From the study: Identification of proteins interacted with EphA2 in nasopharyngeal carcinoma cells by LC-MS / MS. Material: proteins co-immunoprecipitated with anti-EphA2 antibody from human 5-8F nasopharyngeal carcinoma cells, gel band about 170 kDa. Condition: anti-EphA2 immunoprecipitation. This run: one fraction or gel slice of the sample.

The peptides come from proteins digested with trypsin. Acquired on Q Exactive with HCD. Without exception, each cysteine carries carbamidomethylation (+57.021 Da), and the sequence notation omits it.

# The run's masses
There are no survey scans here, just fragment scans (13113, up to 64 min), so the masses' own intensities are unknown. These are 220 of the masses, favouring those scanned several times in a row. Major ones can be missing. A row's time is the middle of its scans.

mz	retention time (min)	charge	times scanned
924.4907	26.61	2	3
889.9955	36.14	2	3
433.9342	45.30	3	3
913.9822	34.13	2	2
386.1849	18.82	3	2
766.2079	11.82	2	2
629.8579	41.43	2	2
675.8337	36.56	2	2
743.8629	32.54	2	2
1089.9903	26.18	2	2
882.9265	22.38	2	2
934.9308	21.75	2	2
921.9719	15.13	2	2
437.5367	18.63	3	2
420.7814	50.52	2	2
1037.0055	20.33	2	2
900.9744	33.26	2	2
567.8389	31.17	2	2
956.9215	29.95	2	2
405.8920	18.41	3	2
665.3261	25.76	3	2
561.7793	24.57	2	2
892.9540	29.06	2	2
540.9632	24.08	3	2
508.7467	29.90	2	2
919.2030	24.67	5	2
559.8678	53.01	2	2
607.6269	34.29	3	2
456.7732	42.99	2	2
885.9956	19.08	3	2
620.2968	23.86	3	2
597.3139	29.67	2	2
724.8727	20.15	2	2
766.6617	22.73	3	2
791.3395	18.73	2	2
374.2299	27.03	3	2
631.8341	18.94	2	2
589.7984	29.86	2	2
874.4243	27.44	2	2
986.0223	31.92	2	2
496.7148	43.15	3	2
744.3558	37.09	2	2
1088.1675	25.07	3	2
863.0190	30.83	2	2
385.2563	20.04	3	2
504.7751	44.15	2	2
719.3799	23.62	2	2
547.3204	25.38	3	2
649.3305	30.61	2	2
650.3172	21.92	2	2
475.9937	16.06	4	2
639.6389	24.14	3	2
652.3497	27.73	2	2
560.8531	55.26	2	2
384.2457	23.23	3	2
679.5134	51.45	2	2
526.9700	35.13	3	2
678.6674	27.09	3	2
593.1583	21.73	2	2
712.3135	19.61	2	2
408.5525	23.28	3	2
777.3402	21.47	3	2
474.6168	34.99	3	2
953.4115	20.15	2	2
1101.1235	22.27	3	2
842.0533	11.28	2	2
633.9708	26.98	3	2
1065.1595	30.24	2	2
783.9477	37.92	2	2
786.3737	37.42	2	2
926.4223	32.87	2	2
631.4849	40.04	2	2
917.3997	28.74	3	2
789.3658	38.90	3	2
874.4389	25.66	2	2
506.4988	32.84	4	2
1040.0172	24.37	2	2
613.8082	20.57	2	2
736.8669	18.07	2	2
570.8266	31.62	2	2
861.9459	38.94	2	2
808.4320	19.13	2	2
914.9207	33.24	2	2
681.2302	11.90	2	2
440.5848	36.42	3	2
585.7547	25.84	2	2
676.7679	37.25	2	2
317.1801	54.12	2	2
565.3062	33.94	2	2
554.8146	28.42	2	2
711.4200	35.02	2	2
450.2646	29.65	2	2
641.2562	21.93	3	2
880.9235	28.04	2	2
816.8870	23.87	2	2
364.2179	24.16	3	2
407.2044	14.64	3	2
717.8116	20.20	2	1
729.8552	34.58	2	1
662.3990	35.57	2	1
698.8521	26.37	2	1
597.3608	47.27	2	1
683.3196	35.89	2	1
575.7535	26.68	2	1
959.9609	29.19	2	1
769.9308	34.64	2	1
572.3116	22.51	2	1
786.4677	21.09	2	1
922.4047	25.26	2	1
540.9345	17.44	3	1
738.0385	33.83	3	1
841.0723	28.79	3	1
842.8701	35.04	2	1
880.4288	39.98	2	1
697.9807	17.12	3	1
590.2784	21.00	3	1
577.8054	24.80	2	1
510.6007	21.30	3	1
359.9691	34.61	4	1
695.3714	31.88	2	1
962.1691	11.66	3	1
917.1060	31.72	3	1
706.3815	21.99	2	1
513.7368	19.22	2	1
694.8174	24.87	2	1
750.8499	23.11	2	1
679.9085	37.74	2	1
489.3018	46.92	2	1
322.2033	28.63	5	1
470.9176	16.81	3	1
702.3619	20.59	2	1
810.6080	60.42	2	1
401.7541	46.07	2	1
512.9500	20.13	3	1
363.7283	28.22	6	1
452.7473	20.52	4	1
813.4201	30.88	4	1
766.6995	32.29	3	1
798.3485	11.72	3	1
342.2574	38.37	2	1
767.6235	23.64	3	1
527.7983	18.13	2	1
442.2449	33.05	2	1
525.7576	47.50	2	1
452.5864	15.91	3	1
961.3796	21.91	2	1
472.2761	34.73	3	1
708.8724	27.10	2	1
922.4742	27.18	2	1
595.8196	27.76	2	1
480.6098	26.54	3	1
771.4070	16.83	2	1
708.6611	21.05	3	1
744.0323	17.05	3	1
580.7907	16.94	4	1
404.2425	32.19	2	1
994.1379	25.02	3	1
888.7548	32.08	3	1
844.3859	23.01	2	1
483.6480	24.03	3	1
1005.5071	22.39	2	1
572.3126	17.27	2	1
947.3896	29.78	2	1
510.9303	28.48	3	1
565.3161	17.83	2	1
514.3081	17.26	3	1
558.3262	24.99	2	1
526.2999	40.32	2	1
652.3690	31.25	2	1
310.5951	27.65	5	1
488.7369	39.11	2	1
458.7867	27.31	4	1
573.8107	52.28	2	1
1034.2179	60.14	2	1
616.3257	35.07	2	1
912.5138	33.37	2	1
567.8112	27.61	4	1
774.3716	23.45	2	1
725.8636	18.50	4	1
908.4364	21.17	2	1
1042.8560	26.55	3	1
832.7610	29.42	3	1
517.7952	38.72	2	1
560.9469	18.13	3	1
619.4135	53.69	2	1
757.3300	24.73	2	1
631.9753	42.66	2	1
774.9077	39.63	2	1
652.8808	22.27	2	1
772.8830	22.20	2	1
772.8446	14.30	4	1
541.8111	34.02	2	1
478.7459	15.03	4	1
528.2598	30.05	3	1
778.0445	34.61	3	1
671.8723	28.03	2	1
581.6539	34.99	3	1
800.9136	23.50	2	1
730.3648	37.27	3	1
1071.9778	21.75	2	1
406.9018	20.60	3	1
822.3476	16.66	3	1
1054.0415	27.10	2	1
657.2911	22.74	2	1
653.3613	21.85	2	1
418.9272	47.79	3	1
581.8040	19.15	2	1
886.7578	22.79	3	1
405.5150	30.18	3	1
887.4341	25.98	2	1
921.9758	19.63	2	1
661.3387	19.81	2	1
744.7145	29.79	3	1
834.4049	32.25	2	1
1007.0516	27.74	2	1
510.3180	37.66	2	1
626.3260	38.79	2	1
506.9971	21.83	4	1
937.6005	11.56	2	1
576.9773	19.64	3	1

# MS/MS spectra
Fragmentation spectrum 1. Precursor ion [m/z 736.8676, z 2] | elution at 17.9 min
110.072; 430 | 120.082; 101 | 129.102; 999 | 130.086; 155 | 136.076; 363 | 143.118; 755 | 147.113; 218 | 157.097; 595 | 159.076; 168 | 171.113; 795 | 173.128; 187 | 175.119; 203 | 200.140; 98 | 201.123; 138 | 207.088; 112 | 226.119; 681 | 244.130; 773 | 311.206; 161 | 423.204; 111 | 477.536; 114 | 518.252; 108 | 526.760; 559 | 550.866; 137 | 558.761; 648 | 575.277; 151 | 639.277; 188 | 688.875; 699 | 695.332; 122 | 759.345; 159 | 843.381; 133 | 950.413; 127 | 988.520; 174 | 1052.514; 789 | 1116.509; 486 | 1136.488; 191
Identified fragments: 147.113 -> y1 | 759.345 -> y6 | 1116.509 -> y9 | 558.761 -> y9++ | 157.097 -> b2 | 244.130 -> b3 | 130.086 -> y1-NH3 | 1052.514 -> y9-CH4SO | 526.760 -> y9-CH4SO++ | 226.119 -> b3-H2O | 129.102 -> a2 | 173.128 -> int SI-CO | 201.123 -> int SI | 110.072 -> imm H
Top candidate: GVSIPLM(ox)HEAM(ox)QK, high, 90%

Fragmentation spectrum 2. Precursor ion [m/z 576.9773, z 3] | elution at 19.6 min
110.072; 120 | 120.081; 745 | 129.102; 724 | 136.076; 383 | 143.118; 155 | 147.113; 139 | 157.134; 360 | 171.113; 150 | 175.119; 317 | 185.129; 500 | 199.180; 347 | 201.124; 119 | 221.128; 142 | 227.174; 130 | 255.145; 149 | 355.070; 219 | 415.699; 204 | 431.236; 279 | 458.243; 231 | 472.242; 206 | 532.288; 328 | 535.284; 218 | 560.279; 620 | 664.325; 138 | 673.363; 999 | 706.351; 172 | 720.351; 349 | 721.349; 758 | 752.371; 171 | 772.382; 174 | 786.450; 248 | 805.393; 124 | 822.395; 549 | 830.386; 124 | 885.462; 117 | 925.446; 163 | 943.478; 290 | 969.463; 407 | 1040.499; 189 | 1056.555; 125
Identified fragments: 175.119 -> y1 | 431.236 -> y3 | 560.279 -> y4 | 673.363 -> y5 | 786.450 -> y6 | 830.386 -> b7 | 415.699 -> b7++ | 943.478 -> b8 | 472.242 -> b8++ | 1056.555 -> b9
Top candidate: KEKEEADLLLEQQR, high, 90%

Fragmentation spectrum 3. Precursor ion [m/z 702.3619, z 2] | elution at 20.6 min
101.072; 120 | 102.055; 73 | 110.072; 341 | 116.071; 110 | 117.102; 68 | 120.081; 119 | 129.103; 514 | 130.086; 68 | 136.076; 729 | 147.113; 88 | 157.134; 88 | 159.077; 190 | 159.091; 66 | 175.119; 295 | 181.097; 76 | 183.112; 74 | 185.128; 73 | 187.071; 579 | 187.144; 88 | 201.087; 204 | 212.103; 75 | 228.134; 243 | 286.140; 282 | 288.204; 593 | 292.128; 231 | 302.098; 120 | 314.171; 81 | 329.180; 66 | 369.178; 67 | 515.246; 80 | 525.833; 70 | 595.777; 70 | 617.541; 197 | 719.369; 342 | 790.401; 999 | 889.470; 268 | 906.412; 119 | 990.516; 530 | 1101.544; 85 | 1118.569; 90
Identified fragments: 175.119 -> y1 | 288.204 -> y2 | 719.369 -> y6 | 790.401 -> y7 | 889.470 -> y8 | 990.516 -> y9 | 1118.569 -> y10 | 187.071 -> b2 | 286.140 -> b3 | 515.246 -> b5 | 1101.544 -> y10-NH3 | 159.077 -> a2 | 228.134 -> int VQ | 329.180 -> int VQT | 101.072 -> imm Q | 102.055 -> imm E
Top candidate: GEVQTVASTQDLR, very high, 99%

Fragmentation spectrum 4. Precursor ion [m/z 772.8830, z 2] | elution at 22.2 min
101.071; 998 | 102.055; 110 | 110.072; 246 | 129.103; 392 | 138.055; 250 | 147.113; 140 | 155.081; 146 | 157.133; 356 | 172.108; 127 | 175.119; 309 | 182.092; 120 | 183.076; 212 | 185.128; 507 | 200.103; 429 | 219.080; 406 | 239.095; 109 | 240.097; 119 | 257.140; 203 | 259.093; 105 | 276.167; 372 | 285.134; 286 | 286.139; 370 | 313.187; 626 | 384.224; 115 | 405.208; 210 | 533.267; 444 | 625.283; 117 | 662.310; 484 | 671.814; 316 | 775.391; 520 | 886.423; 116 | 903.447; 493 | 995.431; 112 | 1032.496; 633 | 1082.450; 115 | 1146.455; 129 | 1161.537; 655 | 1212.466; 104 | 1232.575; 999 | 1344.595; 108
Identified fragments: 175.119 -> y1 | 276.167 -> y2 | 405.208 -> y3 | 533.267 -> y4 | 662.310 -> y5 | 775.391 -> y6 | 903.447 -> y7 | 1032.496 -> y8 | 1161.537 -> y9 | 1232.575 -> y10 | 185.128 -> b2 | 313.187 -> b3 | 384.224 -> b4 | 886.423 -> y7-NH3 | 671.814 -> y11-H2O++ | 625.283 -> b6-NH3 | 157.133 -> a2 | 172.108 -> int AQ-CO | 200.103 -> int AQ | 259.093 -> int EE | 101.071 -> imm Q | 102.055 -> imm E
Top candidate: LAQAEEQLEQETR, very high, 99%

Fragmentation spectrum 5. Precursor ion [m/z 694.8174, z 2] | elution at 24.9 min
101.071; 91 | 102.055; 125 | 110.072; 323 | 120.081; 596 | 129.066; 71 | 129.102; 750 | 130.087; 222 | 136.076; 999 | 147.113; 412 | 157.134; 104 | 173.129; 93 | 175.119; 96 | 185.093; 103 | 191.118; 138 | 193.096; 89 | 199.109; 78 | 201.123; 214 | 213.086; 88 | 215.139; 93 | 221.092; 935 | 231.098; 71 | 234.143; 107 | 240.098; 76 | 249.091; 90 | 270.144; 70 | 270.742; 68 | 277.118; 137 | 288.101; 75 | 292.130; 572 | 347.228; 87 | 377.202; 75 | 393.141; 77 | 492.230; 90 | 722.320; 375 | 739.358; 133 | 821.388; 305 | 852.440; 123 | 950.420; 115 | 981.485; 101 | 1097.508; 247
Identified fragments: 147.113 -> y1 | 377.202 -> y3 | 492.230 -> y4 | 722.320 -> y6 | 821.388 -> y7 | 950.420 -> y8 | 1097.508 -> y9 | 221.092 -> b2 | 292.130 -> b3 | 129.102 -> y1-H2O | 130.087 -> y1-NH3 | 193.096 -> a2 | 101.071 -> int GA-CO | 129.066 -> int GA | 173.129 -> int VT-CO | 201.123 -> int VT | 213.086 -> int TE-H2O | 231.098 -> int TE | 277.118 -> int FE | 102.055 -> imm E | 120.081 -> imm F | 136.076 -> imm Y
Top candidate: YGAFEVTEDTEK, very high, 99%

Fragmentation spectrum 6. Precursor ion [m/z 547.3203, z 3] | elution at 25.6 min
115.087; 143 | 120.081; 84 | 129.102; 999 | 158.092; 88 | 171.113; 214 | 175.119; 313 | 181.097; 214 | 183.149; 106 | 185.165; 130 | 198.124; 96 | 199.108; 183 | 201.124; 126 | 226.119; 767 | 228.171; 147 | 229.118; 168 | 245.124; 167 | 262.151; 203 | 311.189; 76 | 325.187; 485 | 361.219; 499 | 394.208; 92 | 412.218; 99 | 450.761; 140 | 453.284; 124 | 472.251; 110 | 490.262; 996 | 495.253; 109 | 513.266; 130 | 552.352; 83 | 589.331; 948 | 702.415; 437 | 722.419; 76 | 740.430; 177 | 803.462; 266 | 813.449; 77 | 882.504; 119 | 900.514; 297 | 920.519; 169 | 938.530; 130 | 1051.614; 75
Identified fragments: 175.119 -> y1 | 262.151 -> y2 | 361.219 -> y3 | 490.262 -> y4 | 589.331 -> y5 | 702.415 -> y6 | 803.462 -> y7 | 900.514 -> y8 | 450.761 -> y8++ | 228.171 -> b2 | 453.284 -> b4 | 552.352 -> b5 | 740.430 -> b7 | 938.530 -> b9 | 1051.614 -> b10 | 158.092 -> y1-NH3 | 245.124 -> y2-NH3 | 472.251 -> y4-H2O | 882.504 -> y8-H2O | 311.189 -> b6-H2O++ | 722.419 -> b7-H2O | 920.519 -> b9-H2O | 171.113 -> int TP-CO | 181.097 -> int TP-H2O | 198.124 -> int PQ-CO | 199.108 -> int TP | 201.124 -> int VE-CO | 226.119 -> int PQ | 229.118 -> int VE | 325.187 -> int VPQ | 412.218 -> int PQVS | 513.266 -> int PQVST
Top candidate: KVPQVSTPTLVEVSR, very high, 99%

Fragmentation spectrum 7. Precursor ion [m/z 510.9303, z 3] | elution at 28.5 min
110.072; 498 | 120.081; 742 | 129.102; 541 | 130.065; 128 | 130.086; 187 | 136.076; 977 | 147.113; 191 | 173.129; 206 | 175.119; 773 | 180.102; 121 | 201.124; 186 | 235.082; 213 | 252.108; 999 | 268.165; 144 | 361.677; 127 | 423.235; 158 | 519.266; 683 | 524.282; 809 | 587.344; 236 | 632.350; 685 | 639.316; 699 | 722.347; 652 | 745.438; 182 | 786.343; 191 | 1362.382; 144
Identified fragments: 175.119 -> y1 | 423.235 -> y3 | 524.282 -> y4 | 639.316 -> y5 | 786.343 -> y6 | 252.108 -> b2 | 519.266 -> b5 | 632.350 -> b6 | 745.438 -> b7 | 722.347 -> y6-CH4SO | 235.082 -> b2-NH3 | 268.165 -> int PGL | 110.072 -> imm H | 120.081 -> imm F
Top candidate: NHPGLLLM(ox)DTTFR, very high, 99%

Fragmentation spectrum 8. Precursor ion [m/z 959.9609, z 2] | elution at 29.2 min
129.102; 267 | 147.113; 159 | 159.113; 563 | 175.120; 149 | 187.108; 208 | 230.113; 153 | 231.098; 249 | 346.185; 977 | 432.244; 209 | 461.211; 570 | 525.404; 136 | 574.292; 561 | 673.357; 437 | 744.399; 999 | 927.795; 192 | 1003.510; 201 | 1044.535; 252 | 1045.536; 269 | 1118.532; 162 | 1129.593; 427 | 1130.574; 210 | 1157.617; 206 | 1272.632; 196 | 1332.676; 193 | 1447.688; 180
Identified fragments: 175.120 -> y1 | 346.185 -> y3 | 461.211 -> y4 | 574.292 -> y5 | 673.357 -> y6 | 744.399 -> y7 | 1044.535 -> y10 | 1157.617 -> y11 | 1272.632 -> y12 | 187.108 -> b2 | 159.113 -> a2 | 1045.536 -> y10 M+1
Top candidate: SVGDNSSDLSNVAVIDGNR, very high, 99%

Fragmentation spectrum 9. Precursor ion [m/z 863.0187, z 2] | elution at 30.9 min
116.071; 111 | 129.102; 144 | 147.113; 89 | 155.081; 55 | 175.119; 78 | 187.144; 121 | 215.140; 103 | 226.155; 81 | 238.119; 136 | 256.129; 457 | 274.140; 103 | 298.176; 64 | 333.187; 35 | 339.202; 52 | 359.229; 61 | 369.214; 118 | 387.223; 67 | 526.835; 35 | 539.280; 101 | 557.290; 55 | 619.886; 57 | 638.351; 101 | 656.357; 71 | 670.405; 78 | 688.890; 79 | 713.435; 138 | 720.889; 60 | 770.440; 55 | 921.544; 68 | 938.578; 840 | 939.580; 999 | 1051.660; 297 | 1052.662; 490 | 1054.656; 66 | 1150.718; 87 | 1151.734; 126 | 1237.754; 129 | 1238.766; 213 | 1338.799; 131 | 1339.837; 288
Identified fragments: 175.119 -> y1 | 333.187 -> y3 | 713.435 -> y7 | 938.578 -> y9 | 1051.660 -> y10 | 1150.718 -> y11 | 1237.754 -> y12 | 1338.799 -> y13 | 274.140 -> b3 | 387.223 -> b4 | 921.544 -> y9-NH3 | 155.081 -> b2-H2O | 256.129 -> b3-H2O | 369.214 -> b4-H2O | 557.290 -> b6-H2O | 656.357 -> b7-H2O | 359.229 -> a4 | 187.144 -> int TI-CO | 215.140 -> int TI | 226.155 -> int PK | 939.580 -> y9 M+1
Top candidate: ATTITSVLPKPALVASR, very high, 99%

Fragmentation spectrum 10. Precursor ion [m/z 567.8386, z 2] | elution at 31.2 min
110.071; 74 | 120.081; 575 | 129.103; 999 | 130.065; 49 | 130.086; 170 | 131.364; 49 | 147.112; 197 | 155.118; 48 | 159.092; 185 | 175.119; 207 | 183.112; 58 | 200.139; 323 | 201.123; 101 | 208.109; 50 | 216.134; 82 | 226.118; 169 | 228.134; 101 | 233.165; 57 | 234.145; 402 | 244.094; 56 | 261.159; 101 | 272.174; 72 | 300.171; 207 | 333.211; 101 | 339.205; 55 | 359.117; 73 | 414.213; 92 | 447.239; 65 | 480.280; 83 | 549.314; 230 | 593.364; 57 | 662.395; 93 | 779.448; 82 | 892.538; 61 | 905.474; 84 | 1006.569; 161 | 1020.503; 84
Identified fragments: 147.112 -> y1 | 234.145 -> y2 | 333.211 -> y3 | 480.280 -> y4 | 593.364 -> y5 | 779.448 -> y6 | 892.538 -> y7 | 1006.569 -> y8 | 129.103 -> y1-H2O | 130.086 -> y1-NH3 | 216.134 -> y2-H2O | 226.118 -> b2-NH3 | 339.205 -> b3-NH3 | 200.139 -> int NL-CO | 228.134 -> int NL | 233.165 -> int IF-CO | 261.159 -> int IF | 272.174 -> int LW-CO | 300.171 -> int LW | 414.213 -> int NLW | 447.239 -> int WIF | 120.081 -> imm F | 159.092 -> imm W
Top candidate: KNLWIFVSK, very high, 99%

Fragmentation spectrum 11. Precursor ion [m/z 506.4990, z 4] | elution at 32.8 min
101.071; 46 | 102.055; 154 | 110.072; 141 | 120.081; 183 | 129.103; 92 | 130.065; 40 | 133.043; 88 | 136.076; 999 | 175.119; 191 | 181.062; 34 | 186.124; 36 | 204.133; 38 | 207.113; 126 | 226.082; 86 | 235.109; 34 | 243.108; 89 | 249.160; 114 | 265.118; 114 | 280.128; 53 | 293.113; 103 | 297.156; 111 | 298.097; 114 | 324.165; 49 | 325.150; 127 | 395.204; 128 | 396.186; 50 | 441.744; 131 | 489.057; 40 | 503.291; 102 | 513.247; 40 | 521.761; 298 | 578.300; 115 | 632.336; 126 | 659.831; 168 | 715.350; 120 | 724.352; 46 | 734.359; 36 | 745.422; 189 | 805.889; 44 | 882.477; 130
Identified fragments: 175.119 -> y1 | 503.291 -> y4 | 632.336 -> y5 | 745.422 -> y6 | 882.477 -> y7 | 441.744 -> y7++ | 521.761 -> y8++ | 578.300 -> y9++ | 659.831 -> y10++ | 724.352 -> y11++ | 805.889 -> y12++ | 243.108 -> b2 | 513.247 -> y8-NH3++ | 715.350 -> y11-H2O++ | 226.082 -> b2-NH3 | 324.165 -> b3-H2O | 325.150 -> b3-NH3 | 395.204 -> b4-H2O | 396.186 -> b4-NH3 | 101.071 -> a1 | 207.113 -> int AY-CO | 235.109 -> int AY | 265.118 -> int YE-CO | 293.113 -> int YE | 298.097 -> int CH | 102.055 -> imm E | 110.072 -> imm H | 133.043 -> imm C(cam) | 136.076 -> imm Y
Top candidate: QNVAYEYLCHLEEAKR, very high, 99%

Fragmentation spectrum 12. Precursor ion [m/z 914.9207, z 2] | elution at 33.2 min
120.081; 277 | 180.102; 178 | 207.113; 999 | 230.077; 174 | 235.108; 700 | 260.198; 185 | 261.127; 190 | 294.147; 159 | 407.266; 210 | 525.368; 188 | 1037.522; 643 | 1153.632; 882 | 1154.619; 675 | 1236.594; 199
Identified fragments: 260.198 -> y2 | 407.266 -> y3 | 1037.522 -> y9 | 235.108 -> b2 | 207.113 -> a2 | 230.077 -> int ND | 120.081 -> imm F
Top candidate: SFENDAQSSDNINFLK, high, 90%

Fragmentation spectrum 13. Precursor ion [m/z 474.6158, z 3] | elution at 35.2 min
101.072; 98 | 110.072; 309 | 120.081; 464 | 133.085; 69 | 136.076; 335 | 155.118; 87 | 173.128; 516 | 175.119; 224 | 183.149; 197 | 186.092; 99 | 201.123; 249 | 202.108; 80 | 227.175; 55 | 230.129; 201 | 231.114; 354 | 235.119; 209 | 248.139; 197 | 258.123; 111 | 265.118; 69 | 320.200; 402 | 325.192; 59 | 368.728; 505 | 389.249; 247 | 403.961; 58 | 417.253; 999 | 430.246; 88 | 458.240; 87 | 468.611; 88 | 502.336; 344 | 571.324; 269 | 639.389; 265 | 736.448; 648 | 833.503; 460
Identified fragments: 175.119 -> y1 | 389.249 -> y3 | 502.336 -> y4 | 639.389 -> y5 | 320.200 -> y5++ | 736.448 -> y6 | 368.728 -> y6++ | 833.503 -> y7 | 417.253 -> y7++ | 258.123 -> b2-H2O | 458.240 -> b4-H2O | 571.324 -> b5-H2O | 101.072 -> a1 | 248.139 -> a2 | 468.611 -> precursor-H2O+++ | 173.128 -> int SI-CO | 201.123 -> int SI | 227.175 -> int IL | 235.119 -> int PH | 110.072 -> imm H | 120.081 -> imm F
Top candidate: QFSILPPHILTR, very high, 99%

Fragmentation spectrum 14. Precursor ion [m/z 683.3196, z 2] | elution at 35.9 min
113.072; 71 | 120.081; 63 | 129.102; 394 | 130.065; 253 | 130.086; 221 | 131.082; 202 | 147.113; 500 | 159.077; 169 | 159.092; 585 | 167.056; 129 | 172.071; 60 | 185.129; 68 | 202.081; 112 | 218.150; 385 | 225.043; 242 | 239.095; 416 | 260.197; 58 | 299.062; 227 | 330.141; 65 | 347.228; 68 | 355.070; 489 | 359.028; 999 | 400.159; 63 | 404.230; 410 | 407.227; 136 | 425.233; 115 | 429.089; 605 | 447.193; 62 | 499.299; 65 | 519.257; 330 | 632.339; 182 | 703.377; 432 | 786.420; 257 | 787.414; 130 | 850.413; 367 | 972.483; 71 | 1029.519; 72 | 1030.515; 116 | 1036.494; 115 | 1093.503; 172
Identified fragments: 147.113 -> y1 | 218.150 -> y2 | 404.230 -> y3 | 519.257 -> y4 | 632.339 -> y5 | 703.377 -> y6 | 850.413 -> y7 | 1036.494 -> y8 | 159.077 -> b2 | 330.141 -> b4 | 129.102 -> y1-H2O | 130.086 -> y1-NH3 | 1029.519 -> y9-CH4SO | 131.082 -> a2 | 172.071 -> int NG | 185.129 -> int AL | 202.081 -> int SN | 447.193 -> int M(ox)ALD | 159.092 -> imm W
Top candidate: ASNGWM(ox)ALDWAK, very high, 99%

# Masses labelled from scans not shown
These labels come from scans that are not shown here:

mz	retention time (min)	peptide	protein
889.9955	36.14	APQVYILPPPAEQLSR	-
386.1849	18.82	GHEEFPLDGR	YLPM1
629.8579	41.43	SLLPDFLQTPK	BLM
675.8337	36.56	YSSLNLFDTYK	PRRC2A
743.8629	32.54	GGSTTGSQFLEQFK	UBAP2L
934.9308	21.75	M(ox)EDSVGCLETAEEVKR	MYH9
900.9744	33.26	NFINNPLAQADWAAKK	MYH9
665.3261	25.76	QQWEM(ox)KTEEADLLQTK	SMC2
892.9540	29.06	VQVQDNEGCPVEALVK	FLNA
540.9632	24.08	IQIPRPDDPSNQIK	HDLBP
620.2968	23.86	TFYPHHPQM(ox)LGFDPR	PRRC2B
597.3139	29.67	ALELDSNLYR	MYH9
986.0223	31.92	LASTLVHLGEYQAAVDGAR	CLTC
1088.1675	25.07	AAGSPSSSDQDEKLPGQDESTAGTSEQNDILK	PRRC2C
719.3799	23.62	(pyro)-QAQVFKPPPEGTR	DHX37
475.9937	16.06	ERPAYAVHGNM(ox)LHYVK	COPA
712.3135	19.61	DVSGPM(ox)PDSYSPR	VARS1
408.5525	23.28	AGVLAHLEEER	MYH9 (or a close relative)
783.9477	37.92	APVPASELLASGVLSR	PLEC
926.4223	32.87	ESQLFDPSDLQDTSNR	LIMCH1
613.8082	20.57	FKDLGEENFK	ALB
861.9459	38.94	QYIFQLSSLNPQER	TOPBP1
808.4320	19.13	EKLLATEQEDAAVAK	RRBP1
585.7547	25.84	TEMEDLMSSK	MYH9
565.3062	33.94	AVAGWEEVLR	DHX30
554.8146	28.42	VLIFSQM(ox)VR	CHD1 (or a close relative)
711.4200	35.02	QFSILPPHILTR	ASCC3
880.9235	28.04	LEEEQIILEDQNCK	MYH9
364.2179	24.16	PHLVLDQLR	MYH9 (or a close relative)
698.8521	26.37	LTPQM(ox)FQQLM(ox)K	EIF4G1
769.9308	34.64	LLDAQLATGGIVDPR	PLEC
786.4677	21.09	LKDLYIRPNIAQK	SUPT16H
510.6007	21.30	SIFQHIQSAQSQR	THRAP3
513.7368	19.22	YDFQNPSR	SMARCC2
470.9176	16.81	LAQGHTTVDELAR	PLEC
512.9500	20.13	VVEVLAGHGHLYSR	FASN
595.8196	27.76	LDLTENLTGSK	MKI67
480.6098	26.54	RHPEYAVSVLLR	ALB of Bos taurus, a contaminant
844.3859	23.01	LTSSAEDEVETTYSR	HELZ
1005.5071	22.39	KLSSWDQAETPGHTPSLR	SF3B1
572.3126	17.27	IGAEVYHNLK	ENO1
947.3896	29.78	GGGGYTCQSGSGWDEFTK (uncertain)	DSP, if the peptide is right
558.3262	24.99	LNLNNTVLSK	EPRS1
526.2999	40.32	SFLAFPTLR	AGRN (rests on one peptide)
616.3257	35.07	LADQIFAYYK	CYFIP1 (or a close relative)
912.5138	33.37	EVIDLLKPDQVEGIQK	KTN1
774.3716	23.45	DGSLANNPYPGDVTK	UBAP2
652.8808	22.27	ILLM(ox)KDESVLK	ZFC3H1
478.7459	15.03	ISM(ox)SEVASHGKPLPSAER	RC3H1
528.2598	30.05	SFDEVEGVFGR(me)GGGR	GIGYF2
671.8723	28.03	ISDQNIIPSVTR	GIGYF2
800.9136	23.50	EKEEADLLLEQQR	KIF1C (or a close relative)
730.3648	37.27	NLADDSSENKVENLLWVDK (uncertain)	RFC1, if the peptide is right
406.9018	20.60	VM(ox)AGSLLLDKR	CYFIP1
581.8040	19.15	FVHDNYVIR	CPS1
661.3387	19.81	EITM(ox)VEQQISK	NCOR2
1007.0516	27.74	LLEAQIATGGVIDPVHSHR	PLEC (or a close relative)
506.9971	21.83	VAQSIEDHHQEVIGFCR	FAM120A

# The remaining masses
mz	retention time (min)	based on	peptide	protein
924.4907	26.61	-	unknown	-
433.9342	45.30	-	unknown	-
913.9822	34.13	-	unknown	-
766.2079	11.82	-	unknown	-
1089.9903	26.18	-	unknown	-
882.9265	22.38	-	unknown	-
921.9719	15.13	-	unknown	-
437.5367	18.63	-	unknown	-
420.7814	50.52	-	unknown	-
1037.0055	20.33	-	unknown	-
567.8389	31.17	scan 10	KNLWIFVSK	CHD1
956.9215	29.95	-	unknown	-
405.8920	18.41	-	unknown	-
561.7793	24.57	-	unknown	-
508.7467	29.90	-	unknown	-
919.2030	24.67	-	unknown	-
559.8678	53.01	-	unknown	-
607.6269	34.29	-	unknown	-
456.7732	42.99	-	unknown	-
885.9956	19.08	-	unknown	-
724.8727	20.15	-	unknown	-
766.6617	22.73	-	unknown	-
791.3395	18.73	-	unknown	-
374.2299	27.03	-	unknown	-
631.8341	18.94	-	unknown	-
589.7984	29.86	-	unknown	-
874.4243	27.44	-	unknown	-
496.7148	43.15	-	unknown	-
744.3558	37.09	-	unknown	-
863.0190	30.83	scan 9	ATTITSVLPKPALVASR	CPS1
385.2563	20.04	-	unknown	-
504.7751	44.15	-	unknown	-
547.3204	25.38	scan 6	KVPQVSTPTLVEVSR	ALB of Bos taurus, a contaminant
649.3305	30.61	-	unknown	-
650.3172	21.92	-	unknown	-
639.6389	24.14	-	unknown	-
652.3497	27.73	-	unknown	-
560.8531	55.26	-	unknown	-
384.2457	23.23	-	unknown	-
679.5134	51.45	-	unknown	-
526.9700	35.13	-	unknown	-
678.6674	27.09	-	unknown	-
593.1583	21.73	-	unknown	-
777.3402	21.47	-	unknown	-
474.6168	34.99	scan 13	QFSILPPHILTR	ASCC3
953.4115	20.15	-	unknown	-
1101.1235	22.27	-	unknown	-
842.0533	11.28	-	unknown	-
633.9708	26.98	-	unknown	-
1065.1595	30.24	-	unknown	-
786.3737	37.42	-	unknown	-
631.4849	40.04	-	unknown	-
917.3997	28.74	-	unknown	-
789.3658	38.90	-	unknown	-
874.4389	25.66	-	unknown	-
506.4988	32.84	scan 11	QNVAYEYLCHLEEAKR	IQGAP1
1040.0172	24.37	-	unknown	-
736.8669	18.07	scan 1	GVSIPLM(ox)HEAM(ox)QK	GIGYF2
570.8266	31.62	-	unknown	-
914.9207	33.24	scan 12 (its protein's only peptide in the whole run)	SFENDAQSSDNINFLK	INPPL1 (rests on one peptide)
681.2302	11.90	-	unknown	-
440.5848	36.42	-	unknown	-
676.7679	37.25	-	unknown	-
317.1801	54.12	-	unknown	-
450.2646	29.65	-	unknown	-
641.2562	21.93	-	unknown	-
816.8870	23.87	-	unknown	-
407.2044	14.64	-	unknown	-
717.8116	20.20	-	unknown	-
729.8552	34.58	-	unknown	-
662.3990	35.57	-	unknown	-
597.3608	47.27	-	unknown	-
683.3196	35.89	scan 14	ASNGWM(ox)ALDWAK	YTHDC2
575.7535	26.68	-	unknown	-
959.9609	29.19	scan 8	SVGDNSSDLSNVAVIDGNR	ELP1
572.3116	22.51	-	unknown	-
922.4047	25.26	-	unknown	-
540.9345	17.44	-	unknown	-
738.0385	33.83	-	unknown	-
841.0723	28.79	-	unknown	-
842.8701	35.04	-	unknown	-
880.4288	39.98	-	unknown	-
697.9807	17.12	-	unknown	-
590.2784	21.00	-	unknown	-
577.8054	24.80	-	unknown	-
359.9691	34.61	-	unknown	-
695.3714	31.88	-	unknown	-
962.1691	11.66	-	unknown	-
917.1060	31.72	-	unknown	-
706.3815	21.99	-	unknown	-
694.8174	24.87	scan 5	YGAFEVTEDTEK	WDR11
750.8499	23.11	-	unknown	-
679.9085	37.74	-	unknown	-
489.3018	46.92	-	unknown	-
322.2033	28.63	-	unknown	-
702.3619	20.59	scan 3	GEVQTVASTQDLR	ZBTB11
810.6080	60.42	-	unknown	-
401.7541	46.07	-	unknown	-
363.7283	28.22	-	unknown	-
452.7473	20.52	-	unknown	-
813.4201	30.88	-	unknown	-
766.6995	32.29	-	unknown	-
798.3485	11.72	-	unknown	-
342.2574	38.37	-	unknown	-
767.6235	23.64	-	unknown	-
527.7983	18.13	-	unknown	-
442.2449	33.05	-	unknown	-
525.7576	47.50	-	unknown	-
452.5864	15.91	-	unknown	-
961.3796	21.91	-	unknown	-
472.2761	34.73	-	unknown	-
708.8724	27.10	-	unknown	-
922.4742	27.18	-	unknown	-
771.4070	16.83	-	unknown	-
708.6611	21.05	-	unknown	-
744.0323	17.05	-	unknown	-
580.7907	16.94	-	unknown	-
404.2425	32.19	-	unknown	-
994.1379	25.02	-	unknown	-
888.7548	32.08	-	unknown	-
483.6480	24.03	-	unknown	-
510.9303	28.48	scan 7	NHPGLLLM(ox)DTTFR	PC
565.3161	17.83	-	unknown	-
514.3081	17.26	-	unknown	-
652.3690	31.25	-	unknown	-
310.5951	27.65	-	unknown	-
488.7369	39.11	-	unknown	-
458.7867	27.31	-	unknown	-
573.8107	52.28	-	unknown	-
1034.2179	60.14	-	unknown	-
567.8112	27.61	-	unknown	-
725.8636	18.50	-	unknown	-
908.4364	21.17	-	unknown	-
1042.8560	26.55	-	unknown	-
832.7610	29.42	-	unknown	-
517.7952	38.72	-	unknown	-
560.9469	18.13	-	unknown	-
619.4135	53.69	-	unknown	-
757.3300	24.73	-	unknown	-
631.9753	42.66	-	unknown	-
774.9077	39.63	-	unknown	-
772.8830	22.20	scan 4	LAQAEEQLEQETR	MYH14
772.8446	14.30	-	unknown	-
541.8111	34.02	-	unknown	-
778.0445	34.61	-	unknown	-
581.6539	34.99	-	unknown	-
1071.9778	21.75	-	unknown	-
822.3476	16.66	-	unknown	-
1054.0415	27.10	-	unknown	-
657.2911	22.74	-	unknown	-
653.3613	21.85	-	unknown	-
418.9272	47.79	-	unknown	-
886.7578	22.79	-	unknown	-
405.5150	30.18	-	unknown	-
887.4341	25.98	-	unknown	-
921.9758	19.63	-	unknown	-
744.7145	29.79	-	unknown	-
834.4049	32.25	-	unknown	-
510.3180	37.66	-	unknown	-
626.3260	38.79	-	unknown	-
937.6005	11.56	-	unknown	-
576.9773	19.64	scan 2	KEKEEADLLLEQQR	KIF1C (or a close relative)

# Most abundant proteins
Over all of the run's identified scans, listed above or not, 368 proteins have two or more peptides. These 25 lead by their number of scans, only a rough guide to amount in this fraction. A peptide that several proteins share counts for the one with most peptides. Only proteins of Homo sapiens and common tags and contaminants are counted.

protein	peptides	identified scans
Myosin-9 (MYH9, P35579)	154	409
ATP-dependent RNA helicase A (DHX9, Q08211)	45	82
Albumin (ALB, P02769, Bos taurus), a common contaminant	39	81
Plectin (PLEC, Q15149)	61	73
Ribosome-binding protein 1 (RRBP1, Q9P2E9)	41	73
Protein transport protein Sec16A (SEC16A, O15027)	41	57
3'-5' RNA helicase YTHDC2 (YTHDC2, Q9H6S0)	41	55
Carbamoyl-phosphate synthase [ammonia], mitochondrial (CPS1, P31327)	39	55
Nuclear receptor corepressor 2 (NCOR2, Q9Y618)	38	48
ATP-dependent RNA helicase DHX30 (DHX30, Q7L2E3)	34	45
Ras GTPase-activating-like protein IQGAP1 (IQGAP1, P46940)	35	43
Myosin-14 (MYH14, Q7Z406)	37	42
Clathrin heavy chain 1 (CLTC, Q00610)	32	42
5'-3' exoribonuclease 1 (XRN1, Q8IZH2)	30	42
Myb-binding protein 1A (MYBBP1A, Q9BQG0)	30	42
Bifunctional glutamate/proline--tRNA ligase (EPRS1, P07814)	30	40
Protein RRP5 homolog (PDCD11, Q14690)	32	39
Splicing factor 3B subunit 1 (SF3B1, O75533)	28	39
Chromodomain-helicase-DNA-binding protein 1 (CHD1, O14646)	28	39
La-related protein 1 (LARP1, Q6PKG0)	25	39
Ubiquitin-associated protein 2-like (UBAP2L, Q14157)	18	39
Constitutive coactivator of PPAR-gamma-like protein 1 (FAM120A, Q9NZB2)	27	38
Coatomer subunit alpha (COPA, P53621)	26	38
Putative ATP-dependent RNA helicase DHX57 (DHX57, Q6P158)	30	36
Vigilin (HDLBP, Q00341)	27	36